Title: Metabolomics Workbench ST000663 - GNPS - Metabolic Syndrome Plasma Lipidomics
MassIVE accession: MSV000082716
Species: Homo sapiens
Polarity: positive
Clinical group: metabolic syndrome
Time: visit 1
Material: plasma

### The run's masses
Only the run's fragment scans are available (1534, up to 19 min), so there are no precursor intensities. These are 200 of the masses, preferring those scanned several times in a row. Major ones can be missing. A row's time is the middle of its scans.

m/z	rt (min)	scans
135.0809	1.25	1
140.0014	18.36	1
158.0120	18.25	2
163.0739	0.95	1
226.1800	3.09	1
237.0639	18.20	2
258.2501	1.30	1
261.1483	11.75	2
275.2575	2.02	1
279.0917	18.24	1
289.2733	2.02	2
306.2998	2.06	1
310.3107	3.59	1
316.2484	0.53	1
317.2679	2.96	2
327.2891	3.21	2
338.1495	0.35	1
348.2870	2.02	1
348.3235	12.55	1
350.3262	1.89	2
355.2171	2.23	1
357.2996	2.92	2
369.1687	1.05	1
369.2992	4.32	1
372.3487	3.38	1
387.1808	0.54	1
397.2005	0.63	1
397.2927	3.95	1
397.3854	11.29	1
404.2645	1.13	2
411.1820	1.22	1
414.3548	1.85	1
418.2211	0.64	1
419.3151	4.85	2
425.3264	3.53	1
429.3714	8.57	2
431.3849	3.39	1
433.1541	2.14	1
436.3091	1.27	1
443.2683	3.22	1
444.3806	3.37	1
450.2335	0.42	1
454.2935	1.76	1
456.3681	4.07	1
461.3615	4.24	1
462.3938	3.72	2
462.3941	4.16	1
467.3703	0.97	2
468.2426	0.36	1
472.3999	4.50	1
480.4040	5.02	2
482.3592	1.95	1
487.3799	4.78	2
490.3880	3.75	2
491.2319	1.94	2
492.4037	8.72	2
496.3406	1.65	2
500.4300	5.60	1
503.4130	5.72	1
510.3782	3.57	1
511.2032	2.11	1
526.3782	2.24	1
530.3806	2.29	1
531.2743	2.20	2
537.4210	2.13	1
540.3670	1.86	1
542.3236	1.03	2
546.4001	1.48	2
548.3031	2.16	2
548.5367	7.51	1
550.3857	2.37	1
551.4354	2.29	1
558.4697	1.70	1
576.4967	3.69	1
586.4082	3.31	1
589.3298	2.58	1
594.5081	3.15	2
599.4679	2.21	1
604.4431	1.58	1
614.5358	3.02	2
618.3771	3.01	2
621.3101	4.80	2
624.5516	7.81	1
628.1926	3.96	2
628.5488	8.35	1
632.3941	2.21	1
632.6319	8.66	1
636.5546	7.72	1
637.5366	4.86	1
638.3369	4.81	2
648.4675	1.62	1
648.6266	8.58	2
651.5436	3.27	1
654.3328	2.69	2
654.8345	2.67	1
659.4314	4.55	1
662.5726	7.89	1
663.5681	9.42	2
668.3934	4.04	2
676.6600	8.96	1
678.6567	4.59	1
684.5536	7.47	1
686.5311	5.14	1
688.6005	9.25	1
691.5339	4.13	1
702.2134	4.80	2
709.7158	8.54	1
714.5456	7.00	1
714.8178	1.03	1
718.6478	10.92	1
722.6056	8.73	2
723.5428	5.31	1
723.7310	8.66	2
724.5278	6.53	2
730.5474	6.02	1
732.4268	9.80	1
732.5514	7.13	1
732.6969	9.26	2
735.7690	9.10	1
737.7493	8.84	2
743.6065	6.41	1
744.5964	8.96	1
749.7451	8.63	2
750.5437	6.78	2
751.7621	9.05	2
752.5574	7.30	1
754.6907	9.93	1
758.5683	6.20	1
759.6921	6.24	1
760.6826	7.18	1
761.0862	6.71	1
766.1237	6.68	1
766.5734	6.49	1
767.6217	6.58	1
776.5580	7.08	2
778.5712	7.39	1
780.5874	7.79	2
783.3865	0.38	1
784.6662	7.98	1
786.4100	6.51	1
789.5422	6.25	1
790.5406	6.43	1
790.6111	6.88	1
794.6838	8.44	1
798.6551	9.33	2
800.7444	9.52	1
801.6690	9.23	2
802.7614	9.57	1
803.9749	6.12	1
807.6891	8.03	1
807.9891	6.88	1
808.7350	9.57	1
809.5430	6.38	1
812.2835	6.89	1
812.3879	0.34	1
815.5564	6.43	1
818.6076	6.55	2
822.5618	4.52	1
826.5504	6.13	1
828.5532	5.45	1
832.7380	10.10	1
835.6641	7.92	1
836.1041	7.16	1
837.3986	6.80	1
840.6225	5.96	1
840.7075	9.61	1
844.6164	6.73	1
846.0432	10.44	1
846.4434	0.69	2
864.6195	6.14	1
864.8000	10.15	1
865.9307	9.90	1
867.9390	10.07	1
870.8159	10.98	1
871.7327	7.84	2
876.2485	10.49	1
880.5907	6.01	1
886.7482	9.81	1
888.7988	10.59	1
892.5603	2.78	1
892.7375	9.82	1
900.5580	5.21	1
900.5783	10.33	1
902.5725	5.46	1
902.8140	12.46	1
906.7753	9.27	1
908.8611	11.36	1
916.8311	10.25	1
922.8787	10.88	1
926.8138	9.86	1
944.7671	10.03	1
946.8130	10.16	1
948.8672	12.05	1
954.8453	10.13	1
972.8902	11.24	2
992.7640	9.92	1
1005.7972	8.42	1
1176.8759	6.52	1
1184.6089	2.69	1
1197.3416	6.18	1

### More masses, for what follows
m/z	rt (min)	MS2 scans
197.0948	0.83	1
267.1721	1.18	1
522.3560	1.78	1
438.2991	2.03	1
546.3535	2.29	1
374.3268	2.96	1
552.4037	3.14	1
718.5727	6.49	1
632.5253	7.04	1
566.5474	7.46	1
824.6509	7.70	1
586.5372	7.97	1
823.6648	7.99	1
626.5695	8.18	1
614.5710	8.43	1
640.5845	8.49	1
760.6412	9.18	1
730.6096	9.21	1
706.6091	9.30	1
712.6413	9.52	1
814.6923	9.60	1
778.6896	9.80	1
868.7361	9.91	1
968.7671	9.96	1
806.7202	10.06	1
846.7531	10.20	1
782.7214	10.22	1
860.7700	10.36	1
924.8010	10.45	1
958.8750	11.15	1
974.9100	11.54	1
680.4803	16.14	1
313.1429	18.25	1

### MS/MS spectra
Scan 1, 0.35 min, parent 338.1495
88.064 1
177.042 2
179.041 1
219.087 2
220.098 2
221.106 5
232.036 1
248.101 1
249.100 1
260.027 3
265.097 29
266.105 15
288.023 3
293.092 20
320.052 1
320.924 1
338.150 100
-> C19H19N3O3, seen as [M+H]+. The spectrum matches Zolpidem carboxylic acid, Cc1ccc2nc(-c3ccc(C(=O)O)cc3)c(CC(=O)N(C)C)n2c1 (MSI level 2). Isomers are not excluded.
Assigned peaks: 220.098: C12H14NO3+; 221.106: C12H15NO3+•; 265.097: C16H13N2O2+; 266.105: C16H14N2O2+•; 293.092: C17H13N2O3+; 338.150: C19H20N3O3+ precursor

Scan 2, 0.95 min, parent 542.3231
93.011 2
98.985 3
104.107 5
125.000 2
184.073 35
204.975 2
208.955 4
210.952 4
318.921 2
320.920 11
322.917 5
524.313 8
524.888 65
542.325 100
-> LPC 20:5, C28H48NO7P, [M+H]+; lysophosphatidylcholine by its class-specific fragments. Double-bond position and branching are not determined.
Assigned peaks: 98.985: H4O4P+; 104.107: C5H14NO+; 184.073: C5H15NO4P+; 524.313: C28H47NO6P+; 542.325: C28H49NO7P+ precursor

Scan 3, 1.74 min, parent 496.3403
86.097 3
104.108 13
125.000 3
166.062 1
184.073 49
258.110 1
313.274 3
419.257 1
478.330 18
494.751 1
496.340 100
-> Fragments are those of a lysophosphatidylcholine. Mass fits LPC 16:0, C24H50NO7P, as [M+H]+. The spectrum gives chain length, not branching or attachment site.
Assigned peaks: 86.097: C5H12N+; 104.108: C5H14NO+; 125.000: C2H6O4P+; 184.073: C5H15NO4P+; 313.274: C19H37O3+; 478.330: C24H49NO6P+; 496.340: C24H51NO7P+ precursor

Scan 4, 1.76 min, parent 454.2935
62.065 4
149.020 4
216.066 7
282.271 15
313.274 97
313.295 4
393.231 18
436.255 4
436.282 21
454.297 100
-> LPE 16:0, C21H44NO7P, [M+H]+; lysophosphatidylethanolamine by its class-specific fragments. Branching and the place of the chain on the backbone are not determined.
Assigned peaks: 313.274: C19H37O3+; 436.282: C21H43NO6P+; 454.297: C21H45NO7P+ precursor

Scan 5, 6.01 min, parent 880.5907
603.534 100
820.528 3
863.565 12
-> Lipid: PI 36:2 (C45H83O13P, [M+NH4]+).
Assigned peaks: 603.534: C39H71O4+; 863.565: C45H84O13P+

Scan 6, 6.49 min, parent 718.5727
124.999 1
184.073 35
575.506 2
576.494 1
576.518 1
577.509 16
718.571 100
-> [M+H]+ of PC O-32:1, C40H80NO7P (rule-based lipid annotation).
Assigned peaks: 184.073: C5H15NO4P+; 575.506: C37H67O4+; 718.571: C40H81NO7P+ precursor

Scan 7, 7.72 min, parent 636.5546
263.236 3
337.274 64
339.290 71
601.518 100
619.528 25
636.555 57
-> Level 3: DG 18:1_18:2 | C39H70O5 | [M+NH4]+. Double-bond positions are not determined.
Assigned peaks: 337.274: C21H37O3+; 339.290: C21H39O3+; 601.518: C39H69O4+; 619.528: C39H71O5+; 636.555: C39H74NO5+ precursor

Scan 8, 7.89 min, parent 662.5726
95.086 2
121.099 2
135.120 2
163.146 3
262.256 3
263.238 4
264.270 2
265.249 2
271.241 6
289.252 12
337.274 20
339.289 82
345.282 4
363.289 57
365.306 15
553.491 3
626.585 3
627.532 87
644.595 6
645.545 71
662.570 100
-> diacylglycerol; DG 18:1_20:3; C41H72O5; [M+NH4]+.
Assigned peaks: 263.238: C18H31O+; 271.241: C20H31+; 289.252: C20H33O+; 337.274: C21H37O3+; 339.289: C21H39O3+; 345.282: C23H37O2+; 363.289: C23H39O3+; 365.306: C23H41O3+; 627.532: C41H71O4+; 645.545: C41H73O5+; 662.570: C41H76NO5+ precursor

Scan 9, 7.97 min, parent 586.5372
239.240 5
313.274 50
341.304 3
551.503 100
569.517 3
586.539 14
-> DG 16:0_16:0, C35H68O5, [M+NH4]+; diacylglycerol by its class-specific fragments.
Assigned peaks: 313.274: C19H37O3+; 551.503: C35H67O4+; 586.539: C35H72NO5+ precursor

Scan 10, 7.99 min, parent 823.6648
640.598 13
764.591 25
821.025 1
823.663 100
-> Lipid SM 41:1;O2 (C46H93N2O6P, [M+Na]+); chains and positions are not fixed. Confidence 0.95.
Assigned peaks: 764.591: C43H84NNaO6P+; 823.663: C46H93N2NaO6P+ precursor

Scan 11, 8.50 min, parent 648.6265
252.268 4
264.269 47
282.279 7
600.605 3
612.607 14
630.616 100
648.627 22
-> Cer 18:1;O2/24:1, C42H81NO3, [M+H]+; ceramide by its class-specific fragments. Double-bond positions are not determined.
Assigned peaks: 252.268: C17H34N+; 264.269: C18H34N+; 282.279: C18H36NO+; 612.607: C42H78NO+; 630.616: C42H80NO2+; 648.627: C42H82NO3+ precursor

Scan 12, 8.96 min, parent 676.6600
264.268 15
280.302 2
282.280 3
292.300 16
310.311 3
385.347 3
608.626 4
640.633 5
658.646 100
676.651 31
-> A weak lead: Cer 44:2;O2, C44H85NO3, [M+H]+. Confidence 0.57.
Assigned peaks: 264.268: C18H34N+; 292.300: C20H38N+; 658.646: C44H84NO2+

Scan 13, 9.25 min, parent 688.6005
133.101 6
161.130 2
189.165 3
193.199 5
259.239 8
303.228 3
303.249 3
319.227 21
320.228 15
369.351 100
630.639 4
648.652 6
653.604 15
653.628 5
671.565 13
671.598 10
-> Lipid: CE 20:5 (C47H74O2, [M+NH4]+). The chain is known only by its carbons and double bonds.
Assigned peaks: 133.101: C10H13+; 369.351: C27H45+

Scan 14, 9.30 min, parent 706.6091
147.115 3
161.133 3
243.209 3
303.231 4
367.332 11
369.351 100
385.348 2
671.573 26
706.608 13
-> Lipid CE 20:4;O (C47H76O3, [M+NH4]+); chains and positions are not fixed. Confidence 0.99.
Assigned peaks: 369.351: C27H45+; 671.573: C47H75O2+; 706.608: C47H80NO3+ precursor

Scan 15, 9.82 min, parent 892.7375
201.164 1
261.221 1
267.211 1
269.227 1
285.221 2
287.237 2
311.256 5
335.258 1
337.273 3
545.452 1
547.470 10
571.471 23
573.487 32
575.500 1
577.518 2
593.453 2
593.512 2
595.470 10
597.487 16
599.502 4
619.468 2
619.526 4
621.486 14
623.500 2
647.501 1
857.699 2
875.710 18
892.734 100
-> Level 3: TG 54:8 | C57H94O6 | [M+NH4]+. Sum composition; the individual chains are not resolved.
Assigned peaks: 201.164: C15H21+; 267.211: C20H27+; 285.221: C20H29O+; 287.237: C20H31O+; 311.256: C19H35O3+; 335.258: C21H35O3+; 337.273: C21H37O3+; 547.470: C35H63O4+; 571.471: C37H63O4+; 573.487: C37H65O4+; 575.500: C37H67O4+; 577.518: C37H69O4+; 593.453: C39H61O4+; 593.512: C37H69O5+; 595.470: C39H63O4+; 597.487: C39H65O4+; 599.502: C39H67O4+; 619.468: C41H63O4+; 619.526: C39H71O5+; 621.486: C41H65O4+; 623.500: C41H67O4+; 857.699: C57H93O5+; 875.710: C57H95O6+; 892.734: C57H98NO6+ precursor

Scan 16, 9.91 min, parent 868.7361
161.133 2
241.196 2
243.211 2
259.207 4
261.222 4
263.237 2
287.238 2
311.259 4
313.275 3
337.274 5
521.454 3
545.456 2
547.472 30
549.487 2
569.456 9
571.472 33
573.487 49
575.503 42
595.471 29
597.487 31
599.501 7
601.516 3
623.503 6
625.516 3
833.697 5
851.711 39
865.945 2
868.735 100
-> Level 3: TG 52:6 | C55H94O6 | [M+NH4]+. Sum composition; the individual chains are not resolved.
Assigned peaks: 241.196: C18H25+; 243.211: C18H27+; 259.207: C18H27O+; 261.222: C18H29O+; 287.238: C20H31O+; 311.259: C19H35O3+; 313.275: C19H37O3+; 337.274: C21H37O3+; 521.454: C33H61O4+; 547.472: C35H63O4+; 569.456: C37H61O4+; 571.472: C37H63O4+; 573.487: C37H65O4+; 575.503: C37H67O4+; 595.471: C39H63O4+; 597.487: C39H65O4+; 599.501: C39H67O4+; 601.516: C39H69O4+; 623.503: C41H67O4+; 625.516: C41H69O4+; 833.697: C55H93O5+; 851.711: C55H95O6+; 868.735: C55H98NO6+ precursor

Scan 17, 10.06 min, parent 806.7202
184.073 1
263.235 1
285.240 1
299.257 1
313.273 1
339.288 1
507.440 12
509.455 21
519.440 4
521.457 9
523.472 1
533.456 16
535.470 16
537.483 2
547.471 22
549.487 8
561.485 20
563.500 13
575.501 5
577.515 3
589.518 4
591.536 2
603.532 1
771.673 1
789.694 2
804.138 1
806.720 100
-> Level 3: TG 47:2 | C50H92O6 | [M+NH4]+. Sum composition; the individual chains are not resolved.
Assigned peaks: 507.440: C32H59O4+; 509.455: C32H61O4+; 519.440: C33H59O4+; 521.457: C33H61O4+; 523.472: C33H63O4+; 533.456: C34H61O4+; 535.470: C34H63O4+; 547.471: C35H63O4+; 549.487: C35H65O4+; 561.485: C36H65O4+; 563.500: C36H67O4+; 575.501: C37H67O4+; 577.515: C37H69O4+; 589.518: C38H69O4+; 591.536: C38H71O4+; 603.532: C39H71O4+; 789.694: C50H93O6+; 806.720: C50H96NO6+ precursor

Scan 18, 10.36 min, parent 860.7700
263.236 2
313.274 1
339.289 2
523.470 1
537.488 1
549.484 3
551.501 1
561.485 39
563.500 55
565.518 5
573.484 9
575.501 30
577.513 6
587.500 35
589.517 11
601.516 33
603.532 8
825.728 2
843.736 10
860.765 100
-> Lipid: TG 51:3 (C54H98O6, [M+NH4]+).
Assigned peaks: 549.484: C35H65O4+; 561.485: C36H65O4+; 563.500: C36H67O4+; 565.518: C36H69O4+; 573.484: C37H65O4+; 575.501: C37H67O4+; 587.500: C38H67O4+; 589.517: C38H69O4+; 601.516: C39H69O4+; 603.532: C39H71O4+; 860.765: C54H102NO6+ precursor

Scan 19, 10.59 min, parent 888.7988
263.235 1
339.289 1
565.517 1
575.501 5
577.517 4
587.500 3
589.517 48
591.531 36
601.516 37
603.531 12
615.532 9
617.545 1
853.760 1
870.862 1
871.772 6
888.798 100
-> [M+NH4]+ of TG 53:3, C56H102O6 (rule-based lipid annotation). Only the total of carbons and double bonds is known.
Assigned peaks: 575.501: C37H67O4+; 577.517: C37H69O4+; 587.500: C38H67O4+; 589.517: C38H69O4+; 591.531: C38H71O4+; 601.516: C39H69O4+; 603.531: C39H71O4+; 615.532: C40H71O4+; 871.772: C56H103O6+; 888.798: C56H106NO6+ precursor

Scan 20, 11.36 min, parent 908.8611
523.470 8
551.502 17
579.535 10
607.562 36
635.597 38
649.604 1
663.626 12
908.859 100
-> triacylglycerol; TG 54:0; C57H110O6; [M+NH4]+.
Assigned peaks: 523.470: C33H63O4+; 551.502: C35H67O4+; 579.535: C37H71O4+; 607.562: C39H75O4+; 635.597: C41H79O4+; 663.626: C43H83O4+; 908.859: C57H114NO6+ precursor

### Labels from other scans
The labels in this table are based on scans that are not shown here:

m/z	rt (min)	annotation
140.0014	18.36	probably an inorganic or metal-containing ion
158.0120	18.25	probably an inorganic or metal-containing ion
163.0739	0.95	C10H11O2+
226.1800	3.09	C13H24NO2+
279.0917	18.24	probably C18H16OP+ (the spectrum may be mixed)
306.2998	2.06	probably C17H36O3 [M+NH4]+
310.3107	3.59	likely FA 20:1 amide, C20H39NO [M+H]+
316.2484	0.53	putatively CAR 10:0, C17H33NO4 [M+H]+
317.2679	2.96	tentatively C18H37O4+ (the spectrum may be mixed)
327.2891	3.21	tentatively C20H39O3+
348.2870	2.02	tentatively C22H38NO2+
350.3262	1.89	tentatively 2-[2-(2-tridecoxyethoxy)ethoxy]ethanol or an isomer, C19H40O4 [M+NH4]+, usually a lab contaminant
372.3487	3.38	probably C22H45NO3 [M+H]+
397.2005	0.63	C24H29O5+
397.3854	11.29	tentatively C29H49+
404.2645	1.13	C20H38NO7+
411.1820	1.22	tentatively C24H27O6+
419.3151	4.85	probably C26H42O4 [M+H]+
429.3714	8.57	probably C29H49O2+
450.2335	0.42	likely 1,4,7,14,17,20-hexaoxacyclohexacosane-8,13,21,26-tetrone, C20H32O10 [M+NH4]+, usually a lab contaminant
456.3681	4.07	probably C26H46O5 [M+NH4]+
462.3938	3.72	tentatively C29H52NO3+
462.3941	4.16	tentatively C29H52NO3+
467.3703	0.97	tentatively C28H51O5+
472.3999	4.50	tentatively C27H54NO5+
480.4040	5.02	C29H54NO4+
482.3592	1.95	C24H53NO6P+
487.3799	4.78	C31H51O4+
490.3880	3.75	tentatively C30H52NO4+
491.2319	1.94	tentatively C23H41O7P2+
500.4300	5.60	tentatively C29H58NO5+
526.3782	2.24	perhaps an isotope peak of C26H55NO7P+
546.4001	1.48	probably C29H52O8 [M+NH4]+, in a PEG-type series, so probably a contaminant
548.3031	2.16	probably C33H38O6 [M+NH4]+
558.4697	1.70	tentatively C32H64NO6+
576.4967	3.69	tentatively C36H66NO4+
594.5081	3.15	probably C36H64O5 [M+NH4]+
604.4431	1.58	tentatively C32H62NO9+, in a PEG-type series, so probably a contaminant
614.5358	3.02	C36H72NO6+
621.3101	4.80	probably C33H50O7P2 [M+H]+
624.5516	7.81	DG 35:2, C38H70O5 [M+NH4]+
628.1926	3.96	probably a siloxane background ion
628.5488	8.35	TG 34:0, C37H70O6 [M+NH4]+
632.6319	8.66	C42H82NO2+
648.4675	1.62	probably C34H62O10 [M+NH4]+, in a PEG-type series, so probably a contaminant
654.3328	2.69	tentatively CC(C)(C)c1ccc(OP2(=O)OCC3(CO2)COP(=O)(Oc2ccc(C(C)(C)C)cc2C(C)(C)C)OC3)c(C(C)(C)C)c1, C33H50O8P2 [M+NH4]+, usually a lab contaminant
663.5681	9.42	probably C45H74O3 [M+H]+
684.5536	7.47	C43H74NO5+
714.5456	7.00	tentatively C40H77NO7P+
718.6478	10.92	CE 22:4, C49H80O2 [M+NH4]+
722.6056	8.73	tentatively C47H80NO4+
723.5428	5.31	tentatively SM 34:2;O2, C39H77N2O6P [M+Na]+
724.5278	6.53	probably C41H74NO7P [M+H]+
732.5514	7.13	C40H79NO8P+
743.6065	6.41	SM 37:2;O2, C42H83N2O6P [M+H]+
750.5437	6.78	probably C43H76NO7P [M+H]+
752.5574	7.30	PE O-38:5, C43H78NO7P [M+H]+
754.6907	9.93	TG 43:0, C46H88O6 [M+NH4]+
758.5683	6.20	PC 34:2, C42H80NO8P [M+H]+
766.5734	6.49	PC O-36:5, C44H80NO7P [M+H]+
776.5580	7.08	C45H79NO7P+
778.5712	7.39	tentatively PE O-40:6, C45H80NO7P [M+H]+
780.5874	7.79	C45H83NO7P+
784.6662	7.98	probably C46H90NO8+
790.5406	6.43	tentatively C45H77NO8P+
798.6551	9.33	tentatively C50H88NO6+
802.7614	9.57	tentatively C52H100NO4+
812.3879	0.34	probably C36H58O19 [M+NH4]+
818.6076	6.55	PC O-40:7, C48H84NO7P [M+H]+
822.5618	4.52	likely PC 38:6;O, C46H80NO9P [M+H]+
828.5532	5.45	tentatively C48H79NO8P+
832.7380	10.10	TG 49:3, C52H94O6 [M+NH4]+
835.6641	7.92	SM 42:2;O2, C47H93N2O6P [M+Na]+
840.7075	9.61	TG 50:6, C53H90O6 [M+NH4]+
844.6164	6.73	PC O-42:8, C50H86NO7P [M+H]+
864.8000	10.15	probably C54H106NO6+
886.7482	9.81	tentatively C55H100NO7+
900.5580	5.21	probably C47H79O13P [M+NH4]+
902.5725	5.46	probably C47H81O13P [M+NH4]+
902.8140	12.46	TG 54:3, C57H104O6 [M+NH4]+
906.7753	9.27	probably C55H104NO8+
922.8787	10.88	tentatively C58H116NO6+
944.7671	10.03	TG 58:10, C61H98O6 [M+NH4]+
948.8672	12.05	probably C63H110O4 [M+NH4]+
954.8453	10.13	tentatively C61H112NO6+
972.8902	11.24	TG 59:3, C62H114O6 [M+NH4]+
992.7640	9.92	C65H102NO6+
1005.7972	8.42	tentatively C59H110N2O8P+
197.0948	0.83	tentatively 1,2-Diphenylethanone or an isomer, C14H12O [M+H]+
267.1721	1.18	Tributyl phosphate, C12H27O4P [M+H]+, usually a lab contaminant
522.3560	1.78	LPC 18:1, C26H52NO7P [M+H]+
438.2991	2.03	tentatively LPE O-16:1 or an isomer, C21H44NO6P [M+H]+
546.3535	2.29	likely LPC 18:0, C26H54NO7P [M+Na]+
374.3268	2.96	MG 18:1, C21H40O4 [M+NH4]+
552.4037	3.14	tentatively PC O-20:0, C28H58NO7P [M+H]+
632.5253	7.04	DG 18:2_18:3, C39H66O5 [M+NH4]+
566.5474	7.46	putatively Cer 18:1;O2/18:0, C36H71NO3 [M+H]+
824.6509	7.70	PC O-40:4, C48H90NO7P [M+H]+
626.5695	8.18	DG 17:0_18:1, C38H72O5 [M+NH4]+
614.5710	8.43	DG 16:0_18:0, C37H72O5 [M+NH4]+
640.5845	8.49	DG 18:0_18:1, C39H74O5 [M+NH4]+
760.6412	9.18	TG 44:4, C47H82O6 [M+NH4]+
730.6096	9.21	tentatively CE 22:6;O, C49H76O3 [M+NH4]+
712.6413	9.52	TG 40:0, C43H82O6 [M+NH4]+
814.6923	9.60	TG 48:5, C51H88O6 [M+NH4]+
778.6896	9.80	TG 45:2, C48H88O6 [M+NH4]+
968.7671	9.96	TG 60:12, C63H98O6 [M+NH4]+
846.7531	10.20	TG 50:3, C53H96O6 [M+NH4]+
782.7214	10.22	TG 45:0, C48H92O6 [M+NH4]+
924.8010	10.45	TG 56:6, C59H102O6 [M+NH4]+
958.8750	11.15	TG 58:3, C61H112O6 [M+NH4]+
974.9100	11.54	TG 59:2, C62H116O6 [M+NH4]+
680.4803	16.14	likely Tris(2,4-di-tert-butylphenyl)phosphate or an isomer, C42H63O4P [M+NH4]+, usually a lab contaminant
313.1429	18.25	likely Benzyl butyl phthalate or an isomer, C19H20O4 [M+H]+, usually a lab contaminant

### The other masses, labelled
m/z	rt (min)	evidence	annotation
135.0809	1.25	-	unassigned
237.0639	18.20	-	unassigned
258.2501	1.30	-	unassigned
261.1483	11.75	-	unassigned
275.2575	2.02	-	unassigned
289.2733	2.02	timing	probably [M+H]+ of the molecule that gives 306.2998 (C17H36O3)
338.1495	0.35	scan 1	putatively Zolpidem carboxylic acid, C19H19N3O3 [M+H]+
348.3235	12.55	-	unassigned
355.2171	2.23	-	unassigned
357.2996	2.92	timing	probably [M+H]+ of the molecule that gives 374.3268 (MG 18:1)
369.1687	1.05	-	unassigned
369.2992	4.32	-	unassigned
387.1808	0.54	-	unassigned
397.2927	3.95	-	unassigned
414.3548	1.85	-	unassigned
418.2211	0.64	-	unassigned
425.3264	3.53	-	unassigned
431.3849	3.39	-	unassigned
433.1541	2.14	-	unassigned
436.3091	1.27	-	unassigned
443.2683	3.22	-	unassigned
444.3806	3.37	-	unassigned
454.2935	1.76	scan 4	LPE 16:0, C21H44NO7P [M+H]+
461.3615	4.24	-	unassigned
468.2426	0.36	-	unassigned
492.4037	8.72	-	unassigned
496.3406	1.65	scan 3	LPC 16:0, C24H50NO7P [M+H]+
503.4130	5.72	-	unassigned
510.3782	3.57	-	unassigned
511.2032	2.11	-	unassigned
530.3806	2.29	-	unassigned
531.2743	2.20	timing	probably [M+H]+ of the molecule that gives 548.3031 (C33H38O6)
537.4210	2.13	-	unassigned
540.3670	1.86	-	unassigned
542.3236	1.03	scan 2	LPC 20:5, C28H48NO7P [M+H]+
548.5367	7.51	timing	probably [M+H-H2O]+ of the molecule that gives 566.5474 (putatively Cer 18:1;O2/18:0)
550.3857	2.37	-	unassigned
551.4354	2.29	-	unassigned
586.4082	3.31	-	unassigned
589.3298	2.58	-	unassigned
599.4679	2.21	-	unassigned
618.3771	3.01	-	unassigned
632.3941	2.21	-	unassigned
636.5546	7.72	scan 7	DG 18:1_18:2, C39H70O5 [M+NH4]+
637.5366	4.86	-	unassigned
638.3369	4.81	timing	probably [M+NH4]+ of the molecule that gives 621.3101 (C33H50O7P2)
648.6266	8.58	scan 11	Cer 18:1;O2/24:1, C42H81NO3 [M+H]+
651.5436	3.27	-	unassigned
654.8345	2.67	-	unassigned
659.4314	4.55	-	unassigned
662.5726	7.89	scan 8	DG 18:1_20:3, C41H72O5 [M+NH4]+
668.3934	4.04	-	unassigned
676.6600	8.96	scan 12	tentatively Cer 44:2;O2, C44H85NO3 [M+H]+
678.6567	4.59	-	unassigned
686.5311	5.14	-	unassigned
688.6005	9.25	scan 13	CE 20:5, C47H74O2 [M+NH4]+
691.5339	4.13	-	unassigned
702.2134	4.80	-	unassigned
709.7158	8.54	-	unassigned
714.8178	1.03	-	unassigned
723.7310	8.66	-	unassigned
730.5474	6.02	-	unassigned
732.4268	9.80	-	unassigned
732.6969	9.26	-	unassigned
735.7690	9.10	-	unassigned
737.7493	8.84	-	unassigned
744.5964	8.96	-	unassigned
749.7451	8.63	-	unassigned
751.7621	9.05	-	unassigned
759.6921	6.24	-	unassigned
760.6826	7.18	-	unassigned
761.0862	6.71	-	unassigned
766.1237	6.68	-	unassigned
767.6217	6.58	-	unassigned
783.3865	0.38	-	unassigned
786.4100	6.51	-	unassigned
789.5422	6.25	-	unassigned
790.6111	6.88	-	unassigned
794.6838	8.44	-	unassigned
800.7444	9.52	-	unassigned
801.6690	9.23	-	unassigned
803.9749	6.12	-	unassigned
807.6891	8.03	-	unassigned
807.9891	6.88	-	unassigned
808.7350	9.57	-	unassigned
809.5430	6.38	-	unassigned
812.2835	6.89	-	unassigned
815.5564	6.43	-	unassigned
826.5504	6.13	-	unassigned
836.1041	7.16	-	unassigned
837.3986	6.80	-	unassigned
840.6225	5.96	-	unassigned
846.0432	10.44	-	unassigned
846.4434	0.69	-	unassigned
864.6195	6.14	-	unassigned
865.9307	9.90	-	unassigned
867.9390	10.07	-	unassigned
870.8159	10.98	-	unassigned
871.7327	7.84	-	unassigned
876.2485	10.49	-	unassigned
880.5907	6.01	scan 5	PI 36:2, C45H83O13P [M+NH4]+
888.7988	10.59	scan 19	TG 53:3, C56H102O6 [M+NH4]+
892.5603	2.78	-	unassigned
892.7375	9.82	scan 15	TG 54:8, C57H94O6 [M+NH4]+
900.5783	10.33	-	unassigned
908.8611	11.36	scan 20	TG 54:0, C57H110O6 [M+NH4]+
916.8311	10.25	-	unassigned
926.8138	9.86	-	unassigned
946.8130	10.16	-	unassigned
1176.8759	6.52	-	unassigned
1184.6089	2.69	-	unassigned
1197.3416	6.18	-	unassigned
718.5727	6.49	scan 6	PC O-32:1, C40H80NO7P [M+H]+
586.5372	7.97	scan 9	DG 16:0_16:0, C35H68O5 [M+NH4]+
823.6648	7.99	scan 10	SM 41:1;O2, C46H93N2O6P [M+Na]+
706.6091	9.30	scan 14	CE 20:4;O, C47H76O3 [M+NH4]+
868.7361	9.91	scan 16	TG 52:6, C55H94O6 [M+NH4]+
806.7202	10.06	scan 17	TG 47:2, C50H92O6 [M+NH4]+
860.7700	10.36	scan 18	TG 51:3, C54H98O6 [M+NH4]+

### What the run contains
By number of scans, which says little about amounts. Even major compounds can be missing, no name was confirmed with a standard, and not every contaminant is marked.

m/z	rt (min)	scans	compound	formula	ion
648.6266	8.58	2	Cer 18:1;O2/24:1	C42H81NO3	[M+H]+
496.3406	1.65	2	LPC 16:0	C24H50NO7P	[M+H]+
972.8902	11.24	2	TG 59:3	C62H114O6	[M+NH4]+
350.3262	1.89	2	tentatively 2-[2-(2-tridecoxyethoxy)ethoxy]ethanol or an isomer, usually a lab contaminant	C19H40O4	[M+NH4]+
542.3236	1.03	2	LPC 20:5	C28H48NO7P	[M+H]+
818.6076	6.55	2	PC O-40:7	C48H84NO7P	[M+H]+
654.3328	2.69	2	tentatively CC(C)(C)c1ccc(OP2(=O)OCC3(CO2)COP(=O)(Oc2ccc(C(C)(C)C)cc2C(C)(C)C)OC3)c(C(C)(C)C)c1, usually a lab contaminant	C33H50O8P2	[M+NH4]+
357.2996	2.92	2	MG 18:1	C21H40O4	probably [M+H]+
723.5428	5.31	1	tentatively SM 34:2;O2	C39H77N2O6P	[M+Na]+
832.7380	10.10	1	TG 49:3	C52H94O6	[M+NH4]+
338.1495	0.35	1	putatively Zolpidem carboxylic acid	C19H19N3O3	[M+H]+
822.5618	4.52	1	likely PC 38:6;O	C46H80NO9P	[M+H]+
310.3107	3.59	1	likely FA 20:1 amide	C20H39NO	[M+H]+
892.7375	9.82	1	TG 54:8	C57H94O6	[M+NH4]+
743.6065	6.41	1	SM 37:2;O2	C42H83N2O6P	[M+H]+
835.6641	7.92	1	SM 42:2;O2	C47H93N2O6P	[M+Na]+
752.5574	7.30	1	PE O-38:5	C43H78NO7P	[M+H]+
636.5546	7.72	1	DG 18:1_18:2	C39H70O5	[M+NH4]+
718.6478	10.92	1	CE 22:4	C49H80O2	[M+NH4]+
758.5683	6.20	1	PC 34:2	C42H80NO8P	[M+H]+
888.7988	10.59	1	TG 53:3	C56H102O6	[M+NH4]+
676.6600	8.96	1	tentatively Cer 44:2;O2	C44H85NO3	[M+H]+
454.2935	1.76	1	LPE 16:0	C21H44NO7P	[M+H]+
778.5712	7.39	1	tentatively PE O-40:6	C45H80NO7P	[M+H]+
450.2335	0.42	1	likely 1,4,7,14,17,20-hexaoxacyclohexacosane-8,13,21,26-tetrone, usually a lab contaminant	C20H32O10	[M+NH4]+
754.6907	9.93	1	TG 43:0	C46H88O6	[M+NH4]+
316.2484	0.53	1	putatively CAR 10:0	C17H33NO4	[M+H]+
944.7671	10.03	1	TG 58:10	C61H98O6	[M+NH4]+
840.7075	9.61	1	TG 50:6	C53H90O6	[M+NH4]+
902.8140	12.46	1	TG 54:3	C57H104O6	[M+NH4]+
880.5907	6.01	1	PI 36:2	C45H83O13P	[M+NH4]+
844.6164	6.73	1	PC O-42:8	C50H86NO7P	[M+H]+
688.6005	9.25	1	CE 20:5	C47H74O2	[M+NH4]+
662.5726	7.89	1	DG 18:1_20:3	C41H72O5	[M+NH4]+
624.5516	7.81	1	DG 35:2	C38H70O5	[M+NH4]+
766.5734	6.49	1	PC O-36:5	C44H80NO7P	[M+H]+
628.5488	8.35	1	TG 34:0	C37H70O6	[M+NH4]+
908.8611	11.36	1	TG 54:0	C57H110O6	[M+NH4]+
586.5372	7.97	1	DG 16:0_16:0	C35H68O5	[M+NH4]+
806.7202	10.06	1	TG 47:2	C50H92O6	[M+NH4]+
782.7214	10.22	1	TG 45:0	C48H92O6	[M+NH4]+
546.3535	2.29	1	likely LPC 18:0	C26H54NO7P	[M+Na]+
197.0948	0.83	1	tentatively 1,2-Diphenylethanone or an isomer	C14H12O	[M+H]+
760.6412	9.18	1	TG 44:4	C47H82O6	[M+NH4]+
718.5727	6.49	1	PC O-32:1	C40H80NO7P	[M+H]+
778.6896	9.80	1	TG 45:2	C48H88O6	[M+NH4]+
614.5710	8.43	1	DG 16:0_18:0	C37H72O5	[M+NH4]+
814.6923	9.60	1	TG 48:5	C51H88O6	[M+NH4]+
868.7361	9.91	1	TG 52:6	C55H94O6	[M+NH4]+
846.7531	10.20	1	TG 50:3	C53H96O6	[M+NH4]+
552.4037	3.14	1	tentatively PC O-20:0	C28H58NO7P	[M+H]+
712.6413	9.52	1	TG 40:0	C43H82O6	[M+NH4]+
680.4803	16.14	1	likely Tris(2,4-di-tert-butylphenyl)phosphate or an isomer, usually a lab contaminant	C42H63O4P	[M+NH4]+
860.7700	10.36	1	TG 51:3	C54H98O6	[M+NH4]+
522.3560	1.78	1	LPC 18:1	C26H52NO7P	[M+H]+
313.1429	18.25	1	likely Benzyl butyl phthalate or an isomer, usually a lab contaminant	C19H20O4	[M+H]+
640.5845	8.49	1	DG 18:0_18:1	C39H74O5	[M+NH4]+
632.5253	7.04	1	DG 18:2_18:3	C39H66O5	[M+NH4]+
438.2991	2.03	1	tentatively LPE O-16:1 or an isomer	C21H44NO6P	[M+H]+
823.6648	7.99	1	SM 41:1;O2	C46H93N2O6P	[M+Na]+
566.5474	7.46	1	putatively Cer 18:1;O2/18:0	C36H71NO3	[M+H]+
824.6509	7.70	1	PC O-40:4	C48H90NO7P	[M+H]+
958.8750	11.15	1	TG 58:3	C61H112O6	[M+NH4]+
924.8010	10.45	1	TG 56:6	C59H102O6	[M+NH4]+
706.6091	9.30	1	CE 20:4;O	C47H76O3	[M+NH4]+
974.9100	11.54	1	TG 59:2	C62H116O6	[M+NH4]+
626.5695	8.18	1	DG 17:0_18:1	C38H72O5	[M+NH4]+
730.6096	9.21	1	tentatively CE 22:6;O	C49H76O3	[M+NH4]+
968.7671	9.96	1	TG 60:12	C63H98O6	[M+NH4]+
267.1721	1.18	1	Tributyl phosphate, usually a lab contaminant	C12H27O4P	[M+H]+